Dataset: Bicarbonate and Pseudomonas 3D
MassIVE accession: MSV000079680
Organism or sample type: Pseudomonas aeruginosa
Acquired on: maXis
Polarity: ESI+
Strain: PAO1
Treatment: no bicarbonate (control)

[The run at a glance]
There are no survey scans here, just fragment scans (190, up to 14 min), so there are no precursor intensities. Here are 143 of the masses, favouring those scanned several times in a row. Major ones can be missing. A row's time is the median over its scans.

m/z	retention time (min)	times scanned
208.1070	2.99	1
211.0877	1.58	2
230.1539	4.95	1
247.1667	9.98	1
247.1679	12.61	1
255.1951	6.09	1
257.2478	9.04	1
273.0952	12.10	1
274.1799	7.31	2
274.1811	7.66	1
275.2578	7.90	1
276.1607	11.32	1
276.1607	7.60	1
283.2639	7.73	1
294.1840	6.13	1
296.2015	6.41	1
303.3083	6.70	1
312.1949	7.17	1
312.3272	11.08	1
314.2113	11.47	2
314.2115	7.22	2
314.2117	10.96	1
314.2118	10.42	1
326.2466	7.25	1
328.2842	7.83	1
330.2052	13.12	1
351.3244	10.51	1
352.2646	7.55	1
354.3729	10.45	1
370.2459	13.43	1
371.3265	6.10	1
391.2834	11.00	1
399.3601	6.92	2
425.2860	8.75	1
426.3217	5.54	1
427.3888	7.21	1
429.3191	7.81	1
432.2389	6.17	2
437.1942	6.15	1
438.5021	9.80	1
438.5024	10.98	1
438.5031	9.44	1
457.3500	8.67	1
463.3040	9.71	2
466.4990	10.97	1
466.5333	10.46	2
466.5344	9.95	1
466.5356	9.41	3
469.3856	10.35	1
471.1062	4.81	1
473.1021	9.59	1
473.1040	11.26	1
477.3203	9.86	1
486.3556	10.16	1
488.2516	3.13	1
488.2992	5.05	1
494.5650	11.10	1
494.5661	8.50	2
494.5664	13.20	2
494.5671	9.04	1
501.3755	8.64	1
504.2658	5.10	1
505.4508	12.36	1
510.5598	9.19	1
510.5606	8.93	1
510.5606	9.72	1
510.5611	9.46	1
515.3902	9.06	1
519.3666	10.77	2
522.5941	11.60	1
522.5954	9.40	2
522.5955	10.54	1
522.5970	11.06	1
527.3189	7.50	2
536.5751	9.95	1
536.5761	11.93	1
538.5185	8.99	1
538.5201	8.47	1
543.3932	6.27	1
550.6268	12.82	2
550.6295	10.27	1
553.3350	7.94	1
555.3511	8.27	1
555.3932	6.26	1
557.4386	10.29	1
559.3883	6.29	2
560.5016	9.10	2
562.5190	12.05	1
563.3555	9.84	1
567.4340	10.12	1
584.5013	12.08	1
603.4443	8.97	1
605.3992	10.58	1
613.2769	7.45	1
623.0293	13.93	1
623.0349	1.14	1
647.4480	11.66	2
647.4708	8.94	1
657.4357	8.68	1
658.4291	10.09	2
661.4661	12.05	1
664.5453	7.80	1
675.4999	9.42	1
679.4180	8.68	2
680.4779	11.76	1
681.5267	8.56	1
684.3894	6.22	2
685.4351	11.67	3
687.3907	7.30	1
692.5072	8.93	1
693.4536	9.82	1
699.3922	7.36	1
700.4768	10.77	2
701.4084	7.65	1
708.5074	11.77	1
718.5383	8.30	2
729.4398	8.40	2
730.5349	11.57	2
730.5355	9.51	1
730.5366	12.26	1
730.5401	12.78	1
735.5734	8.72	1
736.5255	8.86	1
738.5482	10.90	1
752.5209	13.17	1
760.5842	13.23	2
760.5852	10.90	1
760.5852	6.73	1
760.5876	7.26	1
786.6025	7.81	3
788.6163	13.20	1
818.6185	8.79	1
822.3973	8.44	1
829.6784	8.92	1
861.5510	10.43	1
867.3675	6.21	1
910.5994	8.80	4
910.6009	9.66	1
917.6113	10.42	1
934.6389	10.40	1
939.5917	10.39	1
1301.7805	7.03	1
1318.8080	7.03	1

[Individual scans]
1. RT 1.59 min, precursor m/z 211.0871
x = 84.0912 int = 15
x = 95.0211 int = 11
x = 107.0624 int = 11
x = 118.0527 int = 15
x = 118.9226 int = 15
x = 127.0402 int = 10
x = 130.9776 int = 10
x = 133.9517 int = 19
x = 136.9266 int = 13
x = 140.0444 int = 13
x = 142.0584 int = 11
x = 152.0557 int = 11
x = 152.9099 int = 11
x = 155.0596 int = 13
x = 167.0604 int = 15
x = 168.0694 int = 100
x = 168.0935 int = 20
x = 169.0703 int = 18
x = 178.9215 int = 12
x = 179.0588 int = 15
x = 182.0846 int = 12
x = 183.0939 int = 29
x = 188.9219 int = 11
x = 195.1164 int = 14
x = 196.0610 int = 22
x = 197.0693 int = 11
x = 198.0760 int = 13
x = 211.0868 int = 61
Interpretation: Ion C13H11N2O+, likely [M+H]+ of C13H10N2O; structure open.

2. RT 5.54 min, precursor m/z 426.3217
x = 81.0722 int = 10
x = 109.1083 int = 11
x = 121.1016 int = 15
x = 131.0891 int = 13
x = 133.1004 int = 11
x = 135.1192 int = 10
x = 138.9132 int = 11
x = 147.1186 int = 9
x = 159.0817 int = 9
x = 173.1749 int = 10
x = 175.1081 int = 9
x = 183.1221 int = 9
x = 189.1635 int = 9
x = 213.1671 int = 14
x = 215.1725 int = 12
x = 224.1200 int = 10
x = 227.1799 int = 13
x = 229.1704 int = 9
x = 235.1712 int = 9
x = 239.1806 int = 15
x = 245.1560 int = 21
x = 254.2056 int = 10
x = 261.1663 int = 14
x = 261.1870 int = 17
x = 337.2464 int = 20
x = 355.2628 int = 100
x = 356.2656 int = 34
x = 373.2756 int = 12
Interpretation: Likely cholic acid, CC(CCC(=O)O)C1CCC2C3C(O)CC4CC(O)CCC4(C)C3CC(O)C12C or a close isomer (C24H40O5, [M+NH4]+). Much of the strong signal is not assigned to this ion.

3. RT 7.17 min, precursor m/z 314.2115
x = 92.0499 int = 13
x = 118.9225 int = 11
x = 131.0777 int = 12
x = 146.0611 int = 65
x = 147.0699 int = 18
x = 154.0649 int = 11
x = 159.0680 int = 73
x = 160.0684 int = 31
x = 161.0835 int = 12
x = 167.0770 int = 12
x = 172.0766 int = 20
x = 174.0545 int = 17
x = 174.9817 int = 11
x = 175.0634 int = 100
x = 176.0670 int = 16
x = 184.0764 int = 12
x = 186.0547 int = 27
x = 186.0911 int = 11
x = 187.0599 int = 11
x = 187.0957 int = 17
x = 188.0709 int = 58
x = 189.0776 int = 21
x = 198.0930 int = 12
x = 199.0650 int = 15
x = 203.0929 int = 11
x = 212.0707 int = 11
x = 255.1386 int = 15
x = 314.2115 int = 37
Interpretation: Ion C20H28NO2+, likely [M+H]+ of C20H27NO2; structure open. (p = 0.94).
Annotated peaks: 255.1386: C17H19O2+ (loss of C3H9N) | 203.0929: C12H13NO2+• | 189.0776: C11H11NO2+• | 188.0709: C11H10NO2+ | 186.0911: C12H12NO+ | 186.0547: C11H8NO2+ | 184.0764: C12H10NO+ | 175.0634: C10H9NO2+• | 174.0545: C10H8NO2+ | 172.0766: C11H10NO+ | 161.0835: C10H11NO+• | 159.0680: C10H9NO+• | 154.0649: C11H8N+ | 92.0499: C6H6N+
Possible structures for C20H27NO2 [M+H]+ (probability): 1-hydroxy-2-[(Z)-undec-4-enyl]quinolin-4-one, CCCCCCC=CCCCc1cc(=O)c2ccccc2n1O (0.28) | 1-methoxy-3-methyl-2-[(E)-non-2-enyl]quinolin-4-one, CCCCCCC=CCc1c(C)c(=O)c2ccccc2n1OC (0.08) | CCCCCCCC=CCc1[nH]c2ccccc2c(=O)c1OC (in silico) (0.03) | something else (0.61)

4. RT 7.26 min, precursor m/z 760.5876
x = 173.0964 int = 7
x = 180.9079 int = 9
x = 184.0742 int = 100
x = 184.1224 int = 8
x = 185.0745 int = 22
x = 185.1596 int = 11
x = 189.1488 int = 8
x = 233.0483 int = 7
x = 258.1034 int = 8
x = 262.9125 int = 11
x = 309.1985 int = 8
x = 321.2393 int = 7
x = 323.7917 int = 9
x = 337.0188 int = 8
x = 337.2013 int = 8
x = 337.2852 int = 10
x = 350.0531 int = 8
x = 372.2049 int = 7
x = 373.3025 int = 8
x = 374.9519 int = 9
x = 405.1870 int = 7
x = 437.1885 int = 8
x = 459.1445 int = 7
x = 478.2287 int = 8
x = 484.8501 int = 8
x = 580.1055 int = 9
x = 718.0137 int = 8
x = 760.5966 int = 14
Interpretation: [M+H]+ of PC 34:1, C42H82NO8P (rule-based lipid annotation).
Annotated peaks: 337.2852: C18H42O3P+ | 337.2013: C19H29O5+ | 321.2393: C20H33O3+ | 189.1488: C10H21O3+ | 173.0964: C12H13O+

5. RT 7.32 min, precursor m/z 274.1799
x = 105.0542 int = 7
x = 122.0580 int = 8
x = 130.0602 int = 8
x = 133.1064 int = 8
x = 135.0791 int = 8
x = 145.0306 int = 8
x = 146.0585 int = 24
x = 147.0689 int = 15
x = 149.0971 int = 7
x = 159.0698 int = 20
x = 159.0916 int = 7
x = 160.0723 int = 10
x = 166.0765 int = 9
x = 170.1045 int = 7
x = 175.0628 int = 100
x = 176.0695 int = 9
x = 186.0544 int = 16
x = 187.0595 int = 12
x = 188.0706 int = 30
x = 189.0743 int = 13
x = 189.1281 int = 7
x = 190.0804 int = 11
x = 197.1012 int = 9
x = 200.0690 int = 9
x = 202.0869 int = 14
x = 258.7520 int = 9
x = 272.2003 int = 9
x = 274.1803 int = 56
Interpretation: Ion C17H24NO2+, likely [M+H]+ of C17H23NO2; structure open. (p = 0.93).
Annotated peaks: 274.1803: precursor | 202.0869: C12H12NO2+ (loss of C5H12) | 189.1281: C13H17O+ (loss of C4H7NO) | 188.0706: C11H10NO2+ (loss of C6H14) | 176.0695: C10H10NO2+ (loss of C7H14) | 175.0628: C10H9NO2+• | 149.0971: C10H13O+ | 147.0689: C9H9NO+• | 146.0585: C9H8NO+ | 135.0791: C9H11O+
Possible structures for C17H23NO2 [M+H]+ (probability): 1-hydroxy-2-octylquinolin-4-one, CCCCCCCCc1cc(=O)c2ccccc2n1O (0.05) | 3-hydroxy-2-octyl-1H-quinolin-4-one, CCCCCCCCc1nc2ccccc2c(O)c1O (in silico) (0.05) | something else (0.90)

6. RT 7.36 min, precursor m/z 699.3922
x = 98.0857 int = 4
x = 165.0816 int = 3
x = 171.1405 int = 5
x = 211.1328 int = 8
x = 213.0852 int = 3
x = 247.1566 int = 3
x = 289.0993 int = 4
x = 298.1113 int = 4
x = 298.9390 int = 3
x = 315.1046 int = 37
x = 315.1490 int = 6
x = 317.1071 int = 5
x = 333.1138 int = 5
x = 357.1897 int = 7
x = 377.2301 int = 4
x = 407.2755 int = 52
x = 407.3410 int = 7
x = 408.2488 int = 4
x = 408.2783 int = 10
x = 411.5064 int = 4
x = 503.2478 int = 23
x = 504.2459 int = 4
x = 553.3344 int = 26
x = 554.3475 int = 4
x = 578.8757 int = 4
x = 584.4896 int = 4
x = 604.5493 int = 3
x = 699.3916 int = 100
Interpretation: Ion C34H60NaO13+, likely [M+Na]+ of C34H60O13; structure open. (p = 0.92). Class: Fatty Acyls.
Annotated peaks: 699.3916: precursor | 553.3344: C28H50NaO9+ | 211.1328: C12H19O3+
Possible structures for C34H60O13 [M+Na]+ (probability): CCCCCCCC=CC(CC(=O)O)OC(=O)CC(CCCCCCC)OC1OC(C)C(O)C(O)C1OC1OC(C)C(O)C(O)C1O (in silico) (0.12) | something else (0.88)

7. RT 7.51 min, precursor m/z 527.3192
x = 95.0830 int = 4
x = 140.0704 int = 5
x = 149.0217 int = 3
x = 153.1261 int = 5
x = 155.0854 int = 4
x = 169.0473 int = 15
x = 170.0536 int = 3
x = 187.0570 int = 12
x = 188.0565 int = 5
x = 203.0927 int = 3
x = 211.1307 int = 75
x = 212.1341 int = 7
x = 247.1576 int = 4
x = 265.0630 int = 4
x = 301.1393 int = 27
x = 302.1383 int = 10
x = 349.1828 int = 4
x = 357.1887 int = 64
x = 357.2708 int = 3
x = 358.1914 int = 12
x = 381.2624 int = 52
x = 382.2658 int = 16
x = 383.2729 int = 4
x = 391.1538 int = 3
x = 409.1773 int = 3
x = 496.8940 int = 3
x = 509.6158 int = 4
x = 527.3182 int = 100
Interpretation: Likely Rha-C10-C10, CCCCCCCC(CC(=O)O)OC(=O)CC(CCCCCCC)OC1OC(C)C(O)C(O)C1O or a close isomer (C26H48O9, [M+Na]+). (p = 0.77).
Annotated peaks: 527.3182: precursor | 211.1307: C10H20NaO3+ | 203.0927: C9H15O5+ | 187.0570: C6H12NaO5+ | 169.0473: C6H10NaO4+ | 155.0854: C12H11+ | 153.1261: C10H17O+ | 149.0217: C6H6NaO3+

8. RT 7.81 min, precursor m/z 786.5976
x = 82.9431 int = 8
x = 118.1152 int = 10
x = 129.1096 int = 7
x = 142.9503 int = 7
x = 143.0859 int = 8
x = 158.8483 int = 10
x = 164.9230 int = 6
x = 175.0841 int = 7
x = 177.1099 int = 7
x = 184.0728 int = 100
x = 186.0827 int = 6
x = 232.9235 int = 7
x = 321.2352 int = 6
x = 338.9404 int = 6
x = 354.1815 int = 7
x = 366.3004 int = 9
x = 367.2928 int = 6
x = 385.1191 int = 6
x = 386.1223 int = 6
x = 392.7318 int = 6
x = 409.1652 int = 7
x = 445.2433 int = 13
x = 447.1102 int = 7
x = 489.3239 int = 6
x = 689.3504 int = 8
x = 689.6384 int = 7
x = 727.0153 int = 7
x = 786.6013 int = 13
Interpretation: PC 36:2, C44H84NO8P, [M+H]+; phosphatidylcholine by its class-specific fragments. Sum composition; the individual chains are not resolved.
Annotated peaks: 786.6013: precursor | 366.3004: C22H40NO3+ | 354.1815: C18H29NO4P+ | 184.0728: C5H15NO4P+ | 143.0859: C11H11+

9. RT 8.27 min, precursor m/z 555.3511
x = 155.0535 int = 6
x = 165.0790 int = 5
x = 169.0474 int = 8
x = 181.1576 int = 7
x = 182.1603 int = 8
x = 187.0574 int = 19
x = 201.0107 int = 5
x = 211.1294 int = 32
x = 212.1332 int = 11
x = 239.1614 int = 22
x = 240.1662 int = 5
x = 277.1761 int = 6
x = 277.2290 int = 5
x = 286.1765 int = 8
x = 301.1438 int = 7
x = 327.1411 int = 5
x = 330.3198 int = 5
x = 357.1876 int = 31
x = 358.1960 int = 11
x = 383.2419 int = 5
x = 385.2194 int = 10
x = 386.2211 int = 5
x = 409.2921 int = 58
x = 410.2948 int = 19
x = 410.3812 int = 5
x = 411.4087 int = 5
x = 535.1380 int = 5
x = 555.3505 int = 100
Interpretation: Tentatively CCCCCCCCCC(CC(=O)O)OC(=O)CC(CCCCCCC)OC1OC(C)C(O)C(O)C1O or a related isomer (C28H52O9, [M+Na]+). (p = 0.51).
Annotated peaks: 555.3505: precursor | 409.2921: C22H42NaO5+ | 327.1411: C14H24NaO7+ | 301.1438: C18H21O4+ | 277.1761: C15H26NaO3+ | 239.1614: C12H24NaO3+ | 211.1294: C10H20NaO3+ | 187.0574: C6H12NaO5+ | 181.1576: C12H21O+ | 169.0474: C6H10NaO4+ | 155.0535: C4H11O6+
Possible structures for C28H52O9 [M+Na]+ (probability): CCCCCCCCCC(CC(=O)O)OC(=O)CC(CCCCCCC)OC1OC(C)C(O)C(O)C1O (0.40) | CCCCCCCCCC(CC(=O)OC(CCCCCCC)CC(=O)O)OC1OC(C)C(O)C(O)C1O (0.15) | something else (0.45)

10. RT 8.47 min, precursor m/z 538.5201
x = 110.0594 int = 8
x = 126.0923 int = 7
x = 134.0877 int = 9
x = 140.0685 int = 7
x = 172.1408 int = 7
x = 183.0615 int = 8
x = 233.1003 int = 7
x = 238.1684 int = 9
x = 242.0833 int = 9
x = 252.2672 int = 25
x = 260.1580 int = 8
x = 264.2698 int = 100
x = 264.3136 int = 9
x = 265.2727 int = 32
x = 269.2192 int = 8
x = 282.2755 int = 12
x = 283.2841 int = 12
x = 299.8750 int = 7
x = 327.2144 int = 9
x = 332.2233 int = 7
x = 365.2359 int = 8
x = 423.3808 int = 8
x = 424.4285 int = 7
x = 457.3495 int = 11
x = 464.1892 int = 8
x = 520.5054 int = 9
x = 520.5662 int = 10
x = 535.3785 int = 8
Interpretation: A weak lead: Cer 34:1;O2, C34H67NO3, [M+H]+. (p = 0.56).
Annotated peaks: 520.5054: C34H66NO2+ (loss of H2O) | 423.3808: C27H51O3+ | 264.2698: C18H34N+ | 252.2672: C17H34N+ | 126.0923: C7H12NO+ | 110.0594: C6H8NO+

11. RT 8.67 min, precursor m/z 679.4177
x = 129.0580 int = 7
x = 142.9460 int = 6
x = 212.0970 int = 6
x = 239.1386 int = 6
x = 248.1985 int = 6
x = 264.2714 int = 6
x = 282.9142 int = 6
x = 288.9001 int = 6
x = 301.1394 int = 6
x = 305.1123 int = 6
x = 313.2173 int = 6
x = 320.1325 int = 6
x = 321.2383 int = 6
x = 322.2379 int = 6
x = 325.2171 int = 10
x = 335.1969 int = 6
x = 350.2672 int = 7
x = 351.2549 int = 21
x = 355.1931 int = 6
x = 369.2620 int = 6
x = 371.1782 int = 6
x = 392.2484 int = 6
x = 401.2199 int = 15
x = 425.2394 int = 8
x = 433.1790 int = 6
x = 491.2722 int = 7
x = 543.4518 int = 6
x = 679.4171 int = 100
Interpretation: Tentatively CC(C)(C)c1cc(CCC(=O)OCC(CO)(CO)COC(=O)CCc2cc(C(C)(C)C)c(O)c(C(C)(C)C)c2)cc(C(C)(C)C)c1O (C39H60O8, [M+Na]+). (p = 0.59). Class: Benzene and substituted derivatives. This ion alone may not settle the call.
Annotated peaks: 679.4171: precursor | 491.2722: C29H40NaO5+ | 351.2549: C21H35O4+ | 335.1969: C21H28NaO2+ | 325.2171: C22H29O2+ | 321.2383: C18H34NaO3+ | 313.2173: C21H29O2+ | 305.1123: C18H18NaO3+ | 301.1394: C16H22NaO4+ | 239.1386: C15H20NaO+

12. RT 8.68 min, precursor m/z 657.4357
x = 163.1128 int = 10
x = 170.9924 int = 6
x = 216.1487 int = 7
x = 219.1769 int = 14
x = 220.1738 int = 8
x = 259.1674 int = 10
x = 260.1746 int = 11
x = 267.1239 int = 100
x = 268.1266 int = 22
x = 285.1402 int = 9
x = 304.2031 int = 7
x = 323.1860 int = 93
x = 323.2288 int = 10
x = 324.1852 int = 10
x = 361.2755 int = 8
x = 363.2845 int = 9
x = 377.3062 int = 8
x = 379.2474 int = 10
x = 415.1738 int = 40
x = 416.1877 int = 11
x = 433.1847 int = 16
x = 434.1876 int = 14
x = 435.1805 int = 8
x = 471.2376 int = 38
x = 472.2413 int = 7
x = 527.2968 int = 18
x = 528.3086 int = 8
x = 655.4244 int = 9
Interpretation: Elutes with scan 11, and the two masses fit one molecule, C39H60O8, as [M+Na]+ there and [M+H]+ here. Tentatively CC(C)(C)c1cc(CCC(=O)OCC(CO)(CO)COC(=O)CCc2cc(C(C)(C)C)c(O)c(C(C)(C)C)c2)cc(C(C)(C)C)c1O (C39H60O8, [M+H]+). (p = 0.60). Class: Benzene and substituted derivatives.
Annotated peaks: 527.2968: C31H43O7+ | 471.2376: C27H35O7+ | 433.1847: C23H29O8+ | 415.1738: C23H27O7+ | 379.2474: C22H35O5+ | 377.3062: C24H41O3+ | 361.2755: C23H37O3+ | 323.1860: C18H27O5+ | 267.1239: C14H19O5+ | 260.1746: C17H24O2+• | 259.1674: C17H23O2+
Possible structures for C39H60O8 [M+H]+ (probability): CC(C)(C)c1cc(CCC(=O)OCC(CO)(CO)COC(=O)CCc2cc(C(C)(C)C)c(O)c(C(C)(C)C)c2)cc(C(C)(C)C)c1O (0.60) | CC(C)(C)c1cc(CCC(=O)OCC(C)(COC(=O)CCc2cc(C(C)(C)C)c(O)c(C(C)(C)C)c2)C(O)O)cc(C(C)(C)C)c1O (0.07) | something else (0.33)

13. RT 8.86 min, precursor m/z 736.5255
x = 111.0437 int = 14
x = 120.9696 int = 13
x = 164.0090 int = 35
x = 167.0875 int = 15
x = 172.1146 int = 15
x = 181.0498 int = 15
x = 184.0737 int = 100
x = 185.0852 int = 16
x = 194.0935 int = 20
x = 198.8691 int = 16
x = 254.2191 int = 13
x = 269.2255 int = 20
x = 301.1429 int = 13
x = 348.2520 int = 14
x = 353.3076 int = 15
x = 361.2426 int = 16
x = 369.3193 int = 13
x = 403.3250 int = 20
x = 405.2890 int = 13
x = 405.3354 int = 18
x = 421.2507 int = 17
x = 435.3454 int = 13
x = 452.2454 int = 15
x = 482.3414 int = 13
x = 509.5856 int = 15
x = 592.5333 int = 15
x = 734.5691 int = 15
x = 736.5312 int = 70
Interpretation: ether phosphatidylcholine; PC O-34:6; C42H74NO7P; [M+H]+. Sum composition; the individual chains are not resolved.
Annotated peaks: 736.5312: precursor | 482.3414: C27H49NO4P+ | 435.3454: C27H47O4+ | 421.2507: C24H38O4P+ | 405.3354: C26H45O3+ | 403.3250: C29H41N+• | 353.3076: C25H39N+• | 348.2520: C21H34NO3+ | 269.2255: C20H29+ | 194.0935: C7H17NO3P+ | 184.0737: C5H15NO4P+ | 181.0498: C9H9O4+ | 120.9696: C2H2O4P+ | 111.0437: C6H7O2+

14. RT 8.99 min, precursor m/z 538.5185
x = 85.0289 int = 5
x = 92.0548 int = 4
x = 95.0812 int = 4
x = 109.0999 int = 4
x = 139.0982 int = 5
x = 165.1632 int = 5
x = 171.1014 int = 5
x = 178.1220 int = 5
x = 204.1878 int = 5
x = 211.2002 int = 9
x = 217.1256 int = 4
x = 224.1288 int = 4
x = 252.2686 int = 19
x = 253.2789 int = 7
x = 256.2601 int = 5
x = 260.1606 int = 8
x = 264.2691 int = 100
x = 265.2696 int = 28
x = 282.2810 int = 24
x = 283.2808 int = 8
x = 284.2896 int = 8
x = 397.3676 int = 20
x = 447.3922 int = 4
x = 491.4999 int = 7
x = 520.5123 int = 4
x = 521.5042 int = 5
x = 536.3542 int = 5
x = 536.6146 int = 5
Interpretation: [M+H]+ of Cer 18:1;O2/16:0, C34H67NO3 (rule-based lipid annotation). Double-bond positions are not determined.
Annotated peaks: 397.3676: C25H49O3+ | 264.2691: C18H34N+ | 252.2686: C17H34N+ | 178.1220: C11H16NO+ | 171.1014: C9H15O3+ | 165.1632: C12H21+ | 109.0999: C8H13+ | 85.0289: C4H5O2+

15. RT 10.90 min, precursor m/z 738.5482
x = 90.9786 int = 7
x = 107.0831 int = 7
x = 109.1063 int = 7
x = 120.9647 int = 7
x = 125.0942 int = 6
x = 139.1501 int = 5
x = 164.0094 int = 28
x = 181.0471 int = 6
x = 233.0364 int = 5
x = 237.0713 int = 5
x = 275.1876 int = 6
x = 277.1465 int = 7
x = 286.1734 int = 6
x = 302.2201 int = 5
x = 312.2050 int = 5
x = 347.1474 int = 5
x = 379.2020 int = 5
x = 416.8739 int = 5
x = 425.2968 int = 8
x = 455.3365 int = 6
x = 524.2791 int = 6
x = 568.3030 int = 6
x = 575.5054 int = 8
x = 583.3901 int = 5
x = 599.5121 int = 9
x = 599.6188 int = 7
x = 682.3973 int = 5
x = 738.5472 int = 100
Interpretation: A weak lead: HexCer 34:1;O3, C40H77NO9, [M+Na]+. This ion alone may not settle the call. (p = 0.62).
Annotated peaks: 738.5472: precursor | 575.5054: C37H67O4+ | 277.1465: C19H19NO+• | 275.1876: C17H25NO2+• | 181.0471: C7H10NaO4+ | 125.0942: C6H14NaO+ | 90.9786: C3NaO2+

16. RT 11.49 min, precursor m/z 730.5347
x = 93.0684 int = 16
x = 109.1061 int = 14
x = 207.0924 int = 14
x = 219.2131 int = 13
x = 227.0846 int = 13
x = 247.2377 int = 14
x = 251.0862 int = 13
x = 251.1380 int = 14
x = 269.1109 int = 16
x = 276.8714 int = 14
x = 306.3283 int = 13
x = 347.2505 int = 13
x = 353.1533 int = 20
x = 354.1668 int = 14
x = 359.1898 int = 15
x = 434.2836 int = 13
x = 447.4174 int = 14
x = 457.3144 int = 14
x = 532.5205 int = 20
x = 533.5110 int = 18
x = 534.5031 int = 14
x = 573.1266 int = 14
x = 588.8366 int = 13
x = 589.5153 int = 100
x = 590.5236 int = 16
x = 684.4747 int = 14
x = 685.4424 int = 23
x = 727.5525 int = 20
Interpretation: Fragments are those of a phosphatidylethanolamine. Mass fits PE 35:2, C40H76NO8P, as [M+H]+. Sum composition; the individual chains are not resolved.
Annotated peaks: 684.4747: C38H69O8P+• | 590.5236: C34H73NO4P+ | 589.5153: C38H69O4+ | 533.5110: C39H65+ | 447.4174: C30H55O2+

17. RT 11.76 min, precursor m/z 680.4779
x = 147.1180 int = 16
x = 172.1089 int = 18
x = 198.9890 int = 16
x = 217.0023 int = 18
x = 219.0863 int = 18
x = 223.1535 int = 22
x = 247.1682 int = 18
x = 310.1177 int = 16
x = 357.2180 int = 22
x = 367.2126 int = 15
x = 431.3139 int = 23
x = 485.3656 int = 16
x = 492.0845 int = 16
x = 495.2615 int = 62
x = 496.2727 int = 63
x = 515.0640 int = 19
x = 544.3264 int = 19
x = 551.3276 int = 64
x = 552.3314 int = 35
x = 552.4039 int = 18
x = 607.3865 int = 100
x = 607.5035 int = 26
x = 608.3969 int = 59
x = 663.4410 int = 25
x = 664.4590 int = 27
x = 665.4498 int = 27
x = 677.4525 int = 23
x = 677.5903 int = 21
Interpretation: [M+NH4]+ of C42H63O4P, probably Tris(2,4-di-tert-butylphenyl)phosphate, CC(C)(C)c1ccc(OP(=O)(Oc2ccc(C(C)(C)C)cc2C(C)(C)C)Oc2ccc(C(C)(C)C)cc2C(C)(C)C)c(C(C)(C)C)c1. A better scan would help confirm this. (p = 0.75).
Annotated peaks: 664.4590: C42H65O4P+• | 608.3969: C38H57O4P+• | 607.3865: C38H56O4P+ (loss of C4H11N) | 552.3314: C34H49O4P+• | 551.3276: C34H48O4P+ | 496.2727: C30H41O4P+• | 495.2615: C30H40O4P+ | 310.1177: C15H21NO4P+
Possible structures for C42H63O4P [M+NH4]+ (probability): Tris(2,4-di-tert-butylphenyl)phosphate, CC(C)(C)c1ccc(OP(=O)(Oc2ccc(C(C)(C)C)cc2C(C)(C)C)Oc2ccc(C(C)(C)C)cc2C(C)(C)C)c(C(C)(C)C)c1 (0.75) | something else (0.25)

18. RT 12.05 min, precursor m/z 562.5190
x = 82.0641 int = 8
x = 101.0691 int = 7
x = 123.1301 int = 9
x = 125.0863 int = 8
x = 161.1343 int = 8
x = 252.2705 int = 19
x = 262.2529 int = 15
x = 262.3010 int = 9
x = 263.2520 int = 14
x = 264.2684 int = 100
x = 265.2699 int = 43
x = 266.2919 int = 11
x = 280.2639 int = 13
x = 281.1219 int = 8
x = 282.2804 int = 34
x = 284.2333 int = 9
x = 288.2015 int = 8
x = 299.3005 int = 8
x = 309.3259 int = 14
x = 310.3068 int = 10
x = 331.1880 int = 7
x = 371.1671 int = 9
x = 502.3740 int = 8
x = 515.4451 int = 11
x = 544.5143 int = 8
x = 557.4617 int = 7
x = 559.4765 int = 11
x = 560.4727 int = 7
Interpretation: Fragments are those of a ceramide. Mass fits Cer 18:1;O2/18:2, C36H67NO3, as [M+H]+. Double-bond positions are not determined.
Annotated peaks: 282.2804: C18H36NO+ | 280.2639: C18H34NO+ | 264.2684: C18H34N+ | 262.2529: C18H32N+ | 82.0641: C5H8N+

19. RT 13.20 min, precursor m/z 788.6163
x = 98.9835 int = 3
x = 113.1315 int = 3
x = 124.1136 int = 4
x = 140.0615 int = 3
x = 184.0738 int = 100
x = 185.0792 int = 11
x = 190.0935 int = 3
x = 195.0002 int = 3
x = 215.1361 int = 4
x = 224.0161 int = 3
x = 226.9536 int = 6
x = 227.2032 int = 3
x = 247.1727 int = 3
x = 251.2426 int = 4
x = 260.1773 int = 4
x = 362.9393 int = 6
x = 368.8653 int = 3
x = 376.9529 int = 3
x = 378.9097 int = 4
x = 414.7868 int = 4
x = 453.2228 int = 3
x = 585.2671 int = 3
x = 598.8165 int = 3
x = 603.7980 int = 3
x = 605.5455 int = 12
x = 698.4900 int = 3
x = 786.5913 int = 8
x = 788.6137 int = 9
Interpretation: phosphatidylcholine; PC 36:1; C44H86NO8P; [M+H]+.
Annotated peaks: 788.6137: precursor | 184.0738: C5H15NO4P+

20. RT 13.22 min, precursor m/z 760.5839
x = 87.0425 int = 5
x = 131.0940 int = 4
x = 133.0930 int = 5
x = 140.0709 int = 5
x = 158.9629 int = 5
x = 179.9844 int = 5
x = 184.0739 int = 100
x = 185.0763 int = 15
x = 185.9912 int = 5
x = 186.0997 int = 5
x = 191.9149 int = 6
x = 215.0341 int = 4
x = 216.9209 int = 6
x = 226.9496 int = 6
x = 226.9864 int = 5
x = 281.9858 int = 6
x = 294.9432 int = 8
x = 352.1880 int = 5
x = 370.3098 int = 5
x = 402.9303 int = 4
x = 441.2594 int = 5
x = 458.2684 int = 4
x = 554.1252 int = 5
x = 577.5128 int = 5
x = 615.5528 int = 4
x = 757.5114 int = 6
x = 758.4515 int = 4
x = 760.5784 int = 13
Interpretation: [M+H]+ of PC 34:1, C42H82NO8P (rule-based lipid annotation).
Annotated peaks: 760.5784: precursor | 441.2594: C20H42O8P+ | 370.3098: C25H40NO+ | 215.0341: C12H7O4+ | 184.0739: C5H15NO4P+ | 140.0709: C7H10NO2+

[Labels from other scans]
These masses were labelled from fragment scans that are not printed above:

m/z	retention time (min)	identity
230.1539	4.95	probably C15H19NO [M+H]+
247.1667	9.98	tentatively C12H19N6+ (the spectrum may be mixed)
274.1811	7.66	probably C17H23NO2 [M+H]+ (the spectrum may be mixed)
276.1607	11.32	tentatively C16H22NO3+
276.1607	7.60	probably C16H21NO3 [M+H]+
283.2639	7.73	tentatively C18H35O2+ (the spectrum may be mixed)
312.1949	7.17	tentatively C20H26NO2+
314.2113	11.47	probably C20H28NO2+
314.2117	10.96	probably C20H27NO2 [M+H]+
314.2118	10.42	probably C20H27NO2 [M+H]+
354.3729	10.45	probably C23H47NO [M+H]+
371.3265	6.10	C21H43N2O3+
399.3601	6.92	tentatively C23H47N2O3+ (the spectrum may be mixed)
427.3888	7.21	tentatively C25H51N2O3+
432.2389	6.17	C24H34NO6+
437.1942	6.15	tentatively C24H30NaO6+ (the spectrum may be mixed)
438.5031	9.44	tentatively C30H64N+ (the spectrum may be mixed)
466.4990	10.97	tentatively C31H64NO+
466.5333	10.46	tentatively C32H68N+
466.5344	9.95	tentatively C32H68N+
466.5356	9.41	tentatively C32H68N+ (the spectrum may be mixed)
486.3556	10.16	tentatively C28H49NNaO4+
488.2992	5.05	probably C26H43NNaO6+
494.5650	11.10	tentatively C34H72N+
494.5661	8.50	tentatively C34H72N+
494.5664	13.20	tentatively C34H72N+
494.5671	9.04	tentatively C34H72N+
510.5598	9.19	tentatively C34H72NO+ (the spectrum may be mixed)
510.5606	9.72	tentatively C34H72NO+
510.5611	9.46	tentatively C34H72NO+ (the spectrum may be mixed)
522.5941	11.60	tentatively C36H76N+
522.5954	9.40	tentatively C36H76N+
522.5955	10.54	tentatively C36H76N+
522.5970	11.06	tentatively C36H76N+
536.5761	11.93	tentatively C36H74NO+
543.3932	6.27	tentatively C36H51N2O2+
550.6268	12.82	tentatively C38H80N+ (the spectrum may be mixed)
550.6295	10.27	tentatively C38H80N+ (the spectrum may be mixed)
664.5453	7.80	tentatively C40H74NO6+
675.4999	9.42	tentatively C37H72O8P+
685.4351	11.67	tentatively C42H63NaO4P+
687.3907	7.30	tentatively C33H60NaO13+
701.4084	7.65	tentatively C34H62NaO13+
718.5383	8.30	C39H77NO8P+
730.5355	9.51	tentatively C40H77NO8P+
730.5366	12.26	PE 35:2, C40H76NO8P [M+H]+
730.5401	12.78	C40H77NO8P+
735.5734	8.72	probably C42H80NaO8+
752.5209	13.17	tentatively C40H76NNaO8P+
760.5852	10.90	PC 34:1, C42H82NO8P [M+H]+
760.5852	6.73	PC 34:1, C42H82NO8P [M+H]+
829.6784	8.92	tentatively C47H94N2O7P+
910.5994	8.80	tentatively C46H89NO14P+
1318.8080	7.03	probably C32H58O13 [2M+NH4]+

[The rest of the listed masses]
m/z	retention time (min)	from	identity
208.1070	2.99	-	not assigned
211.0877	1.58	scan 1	probably C13H10N2O [M+H]+
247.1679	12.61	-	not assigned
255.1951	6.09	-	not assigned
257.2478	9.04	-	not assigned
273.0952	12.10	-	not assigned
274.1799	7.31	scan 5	probably C17H23NO2 [M+H]+
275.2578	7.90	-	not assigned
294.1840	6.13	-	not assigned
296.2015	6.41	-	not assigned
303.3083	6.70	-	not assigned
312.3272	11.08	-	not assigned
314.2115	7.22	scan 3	probably C20H27NO2 [M+H]+
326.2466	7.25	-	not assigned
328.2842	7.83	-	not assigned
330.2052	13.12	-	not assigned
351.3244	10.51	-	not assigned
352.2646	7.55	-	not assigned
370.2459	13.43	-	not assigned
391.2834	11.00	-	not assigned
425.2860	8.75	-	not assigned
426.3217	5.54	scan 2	likely cholic acid or an isomer, C24H40O5 [M+NH4]+ (the spectrum may be mixed)
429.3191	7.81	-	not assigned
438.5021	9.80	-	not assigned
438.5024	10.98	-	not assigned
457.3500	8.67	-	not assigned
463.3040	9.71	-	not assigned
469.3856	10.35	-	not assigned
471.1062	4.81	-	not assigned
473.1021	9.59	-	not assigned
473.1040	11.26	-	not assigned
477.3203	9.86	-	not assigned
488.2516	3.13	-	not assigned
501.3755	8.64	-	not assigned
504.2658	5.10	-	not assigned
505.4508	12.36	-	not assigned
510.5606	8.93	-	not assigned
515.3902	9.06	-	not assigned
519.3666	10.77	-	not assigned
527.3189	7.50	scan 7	likely Rha-C10-C10 or an isomer, C26H48O9 [M+Na]+
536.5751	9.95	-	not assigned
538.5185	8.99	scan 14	Cer 18:1;O2/16:0, C34H67NO3 [M+H]+
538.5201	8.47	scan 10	tentatively Cer 34:1;O2, C34H67NO3 [M+H]+
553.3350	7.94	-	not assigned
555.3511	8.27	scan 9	tentatively CCCCCCCCCC(CC(=O)O)OC(=O)CC(CCCCCCC)OC1OC(C)C(O)C(O)C1O or an isomer, C28H52O9 [M+Na]+
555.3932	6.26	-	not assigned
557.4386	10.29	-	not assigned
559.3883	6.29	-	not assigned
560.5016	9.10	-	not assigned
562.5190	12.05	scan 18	Cer 18:1;O2/18:2, C36H67NO3 [M+H]+
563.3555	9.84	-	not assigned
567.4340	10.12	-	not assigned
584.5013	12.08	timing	probably [M+Na]+ of the molecule that gives 562.5190 (Cer 18:1;O2/18:2)
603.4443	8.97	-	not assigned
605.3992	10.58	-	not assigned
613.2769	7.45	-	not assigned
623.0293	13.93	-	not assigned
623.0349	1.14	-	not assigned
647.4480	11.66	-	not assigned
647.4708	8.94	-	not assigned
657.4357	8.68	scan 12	tentatively CC(C)(C)c1cc(CCC(=O)OCC(CO)(CO)COC(=O)CCc2cc(C(C)(C)C)c(O)c(C(C)(C)C)c2)cc(C(C)(C)C)c1O, C39H60O8 [M+H]+, usually a lab contaminant
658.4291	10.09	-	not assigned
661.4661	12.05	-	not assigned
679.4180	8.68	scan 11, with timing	probably [M+Na]+ of the molecule that gives 657.4357 (C39H60O8), usually a lab contaminant
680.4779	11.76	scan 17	likely Tris(2,4-di-tert-butylphenyl)phosphate, C42H63O4P [M+NH4]+, usually a lab contaminant
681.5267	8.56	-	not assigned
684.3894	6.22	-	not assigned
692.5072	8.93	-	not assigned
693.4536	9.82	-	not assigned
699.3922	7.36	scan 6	probably C34H60O13 [M+Na]+
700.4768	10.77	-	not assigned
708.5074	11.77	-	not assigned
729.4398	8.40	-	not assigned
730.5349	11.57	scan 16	PE 35:2, C40H76NO8P [M+H]+
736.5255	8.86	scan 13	PC O-34:6, C42H74NO7P [M+H]+
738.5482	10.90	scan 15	tentatively HexCer 34:1;O3, C40H77NO9 [M+Na]+
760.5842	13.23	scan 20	PC 34:1, C42H82NO8P [M+H]+
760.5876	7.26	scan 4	PC 34:1, C42H82NO8P [M+H]+
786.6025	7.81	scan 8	PC 36:2, C44H84NO8P [M+H]+
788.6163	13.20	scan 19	PC 36:1, C44H86NO8P [M+H]+
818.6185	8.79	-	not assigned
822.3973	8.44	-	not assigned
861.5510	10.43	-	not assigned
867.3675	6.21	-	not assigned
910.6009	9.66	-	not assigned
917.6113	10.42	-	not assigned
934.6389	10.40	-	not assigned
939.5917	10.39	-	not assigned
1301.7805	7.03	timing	probably [2M+H]+ of the molecule that gives 1318.8080 (C32H58O13)

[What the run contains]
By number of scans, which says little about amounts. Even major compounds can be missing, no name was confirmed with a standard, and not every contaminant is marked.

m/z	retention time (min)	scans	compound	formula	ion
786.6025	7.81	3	PC 36:2	C44H84NO8P	[M+H]+
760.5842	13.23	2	PC 34:1	C42H82NO8P	[M+H]+
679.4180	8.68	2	tentatively CC(C)(C)c1cc(CCC(=O)OCC(CO)(CO)COC(=O)CCc2cc(C(C)(C)C)c(O)c(C(C)(C)C)c2)cc(C(C)(C)C)c1O, usually a lab contaminant	C39H60O8	probably [M+Na]+
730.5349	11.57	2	PE 35:2	C40H76NO8P	[M+H]+
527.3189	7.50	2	likely Rha-C10-C10 or an isomer	C26H48O9	[M+Na]+
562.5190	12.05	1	Cer 18:1;O2/18:2	C36H67NO3	[M+H]+
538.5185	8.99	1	Cer 18:1;O2/16:0	C34H67NO3	[M+H]+
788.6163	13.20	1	PC 36:1	C44H86NO8P	[M+H]+
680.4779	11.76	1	likely Tris(2,4-di-tert-butylphenyl)phosphate, usually a lab contaminant	C42H63O4P	[M+NH4]+
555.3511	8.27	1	tentatively CCCCCCCCCC(CC(=O)O)OC(=O)CC(CCCCCCC)OC1OC(C)C(O)C(O)C1O or an isomer	C28H52O9	[M+Na]+
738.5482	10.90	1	tentatively HexCer 34:1;O3	C40H77NO9	[M+Na]+
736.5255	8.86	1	PC O-34:6	C42H74NO7P	[M+H]+
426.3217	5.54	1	likely cholic acid or an isomer (the spectrum may be mixed)	C24H40O5	[M+NH4]+
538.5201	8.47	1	tentatively Cer 34:1;O2	C34H67NO3	[M+H]+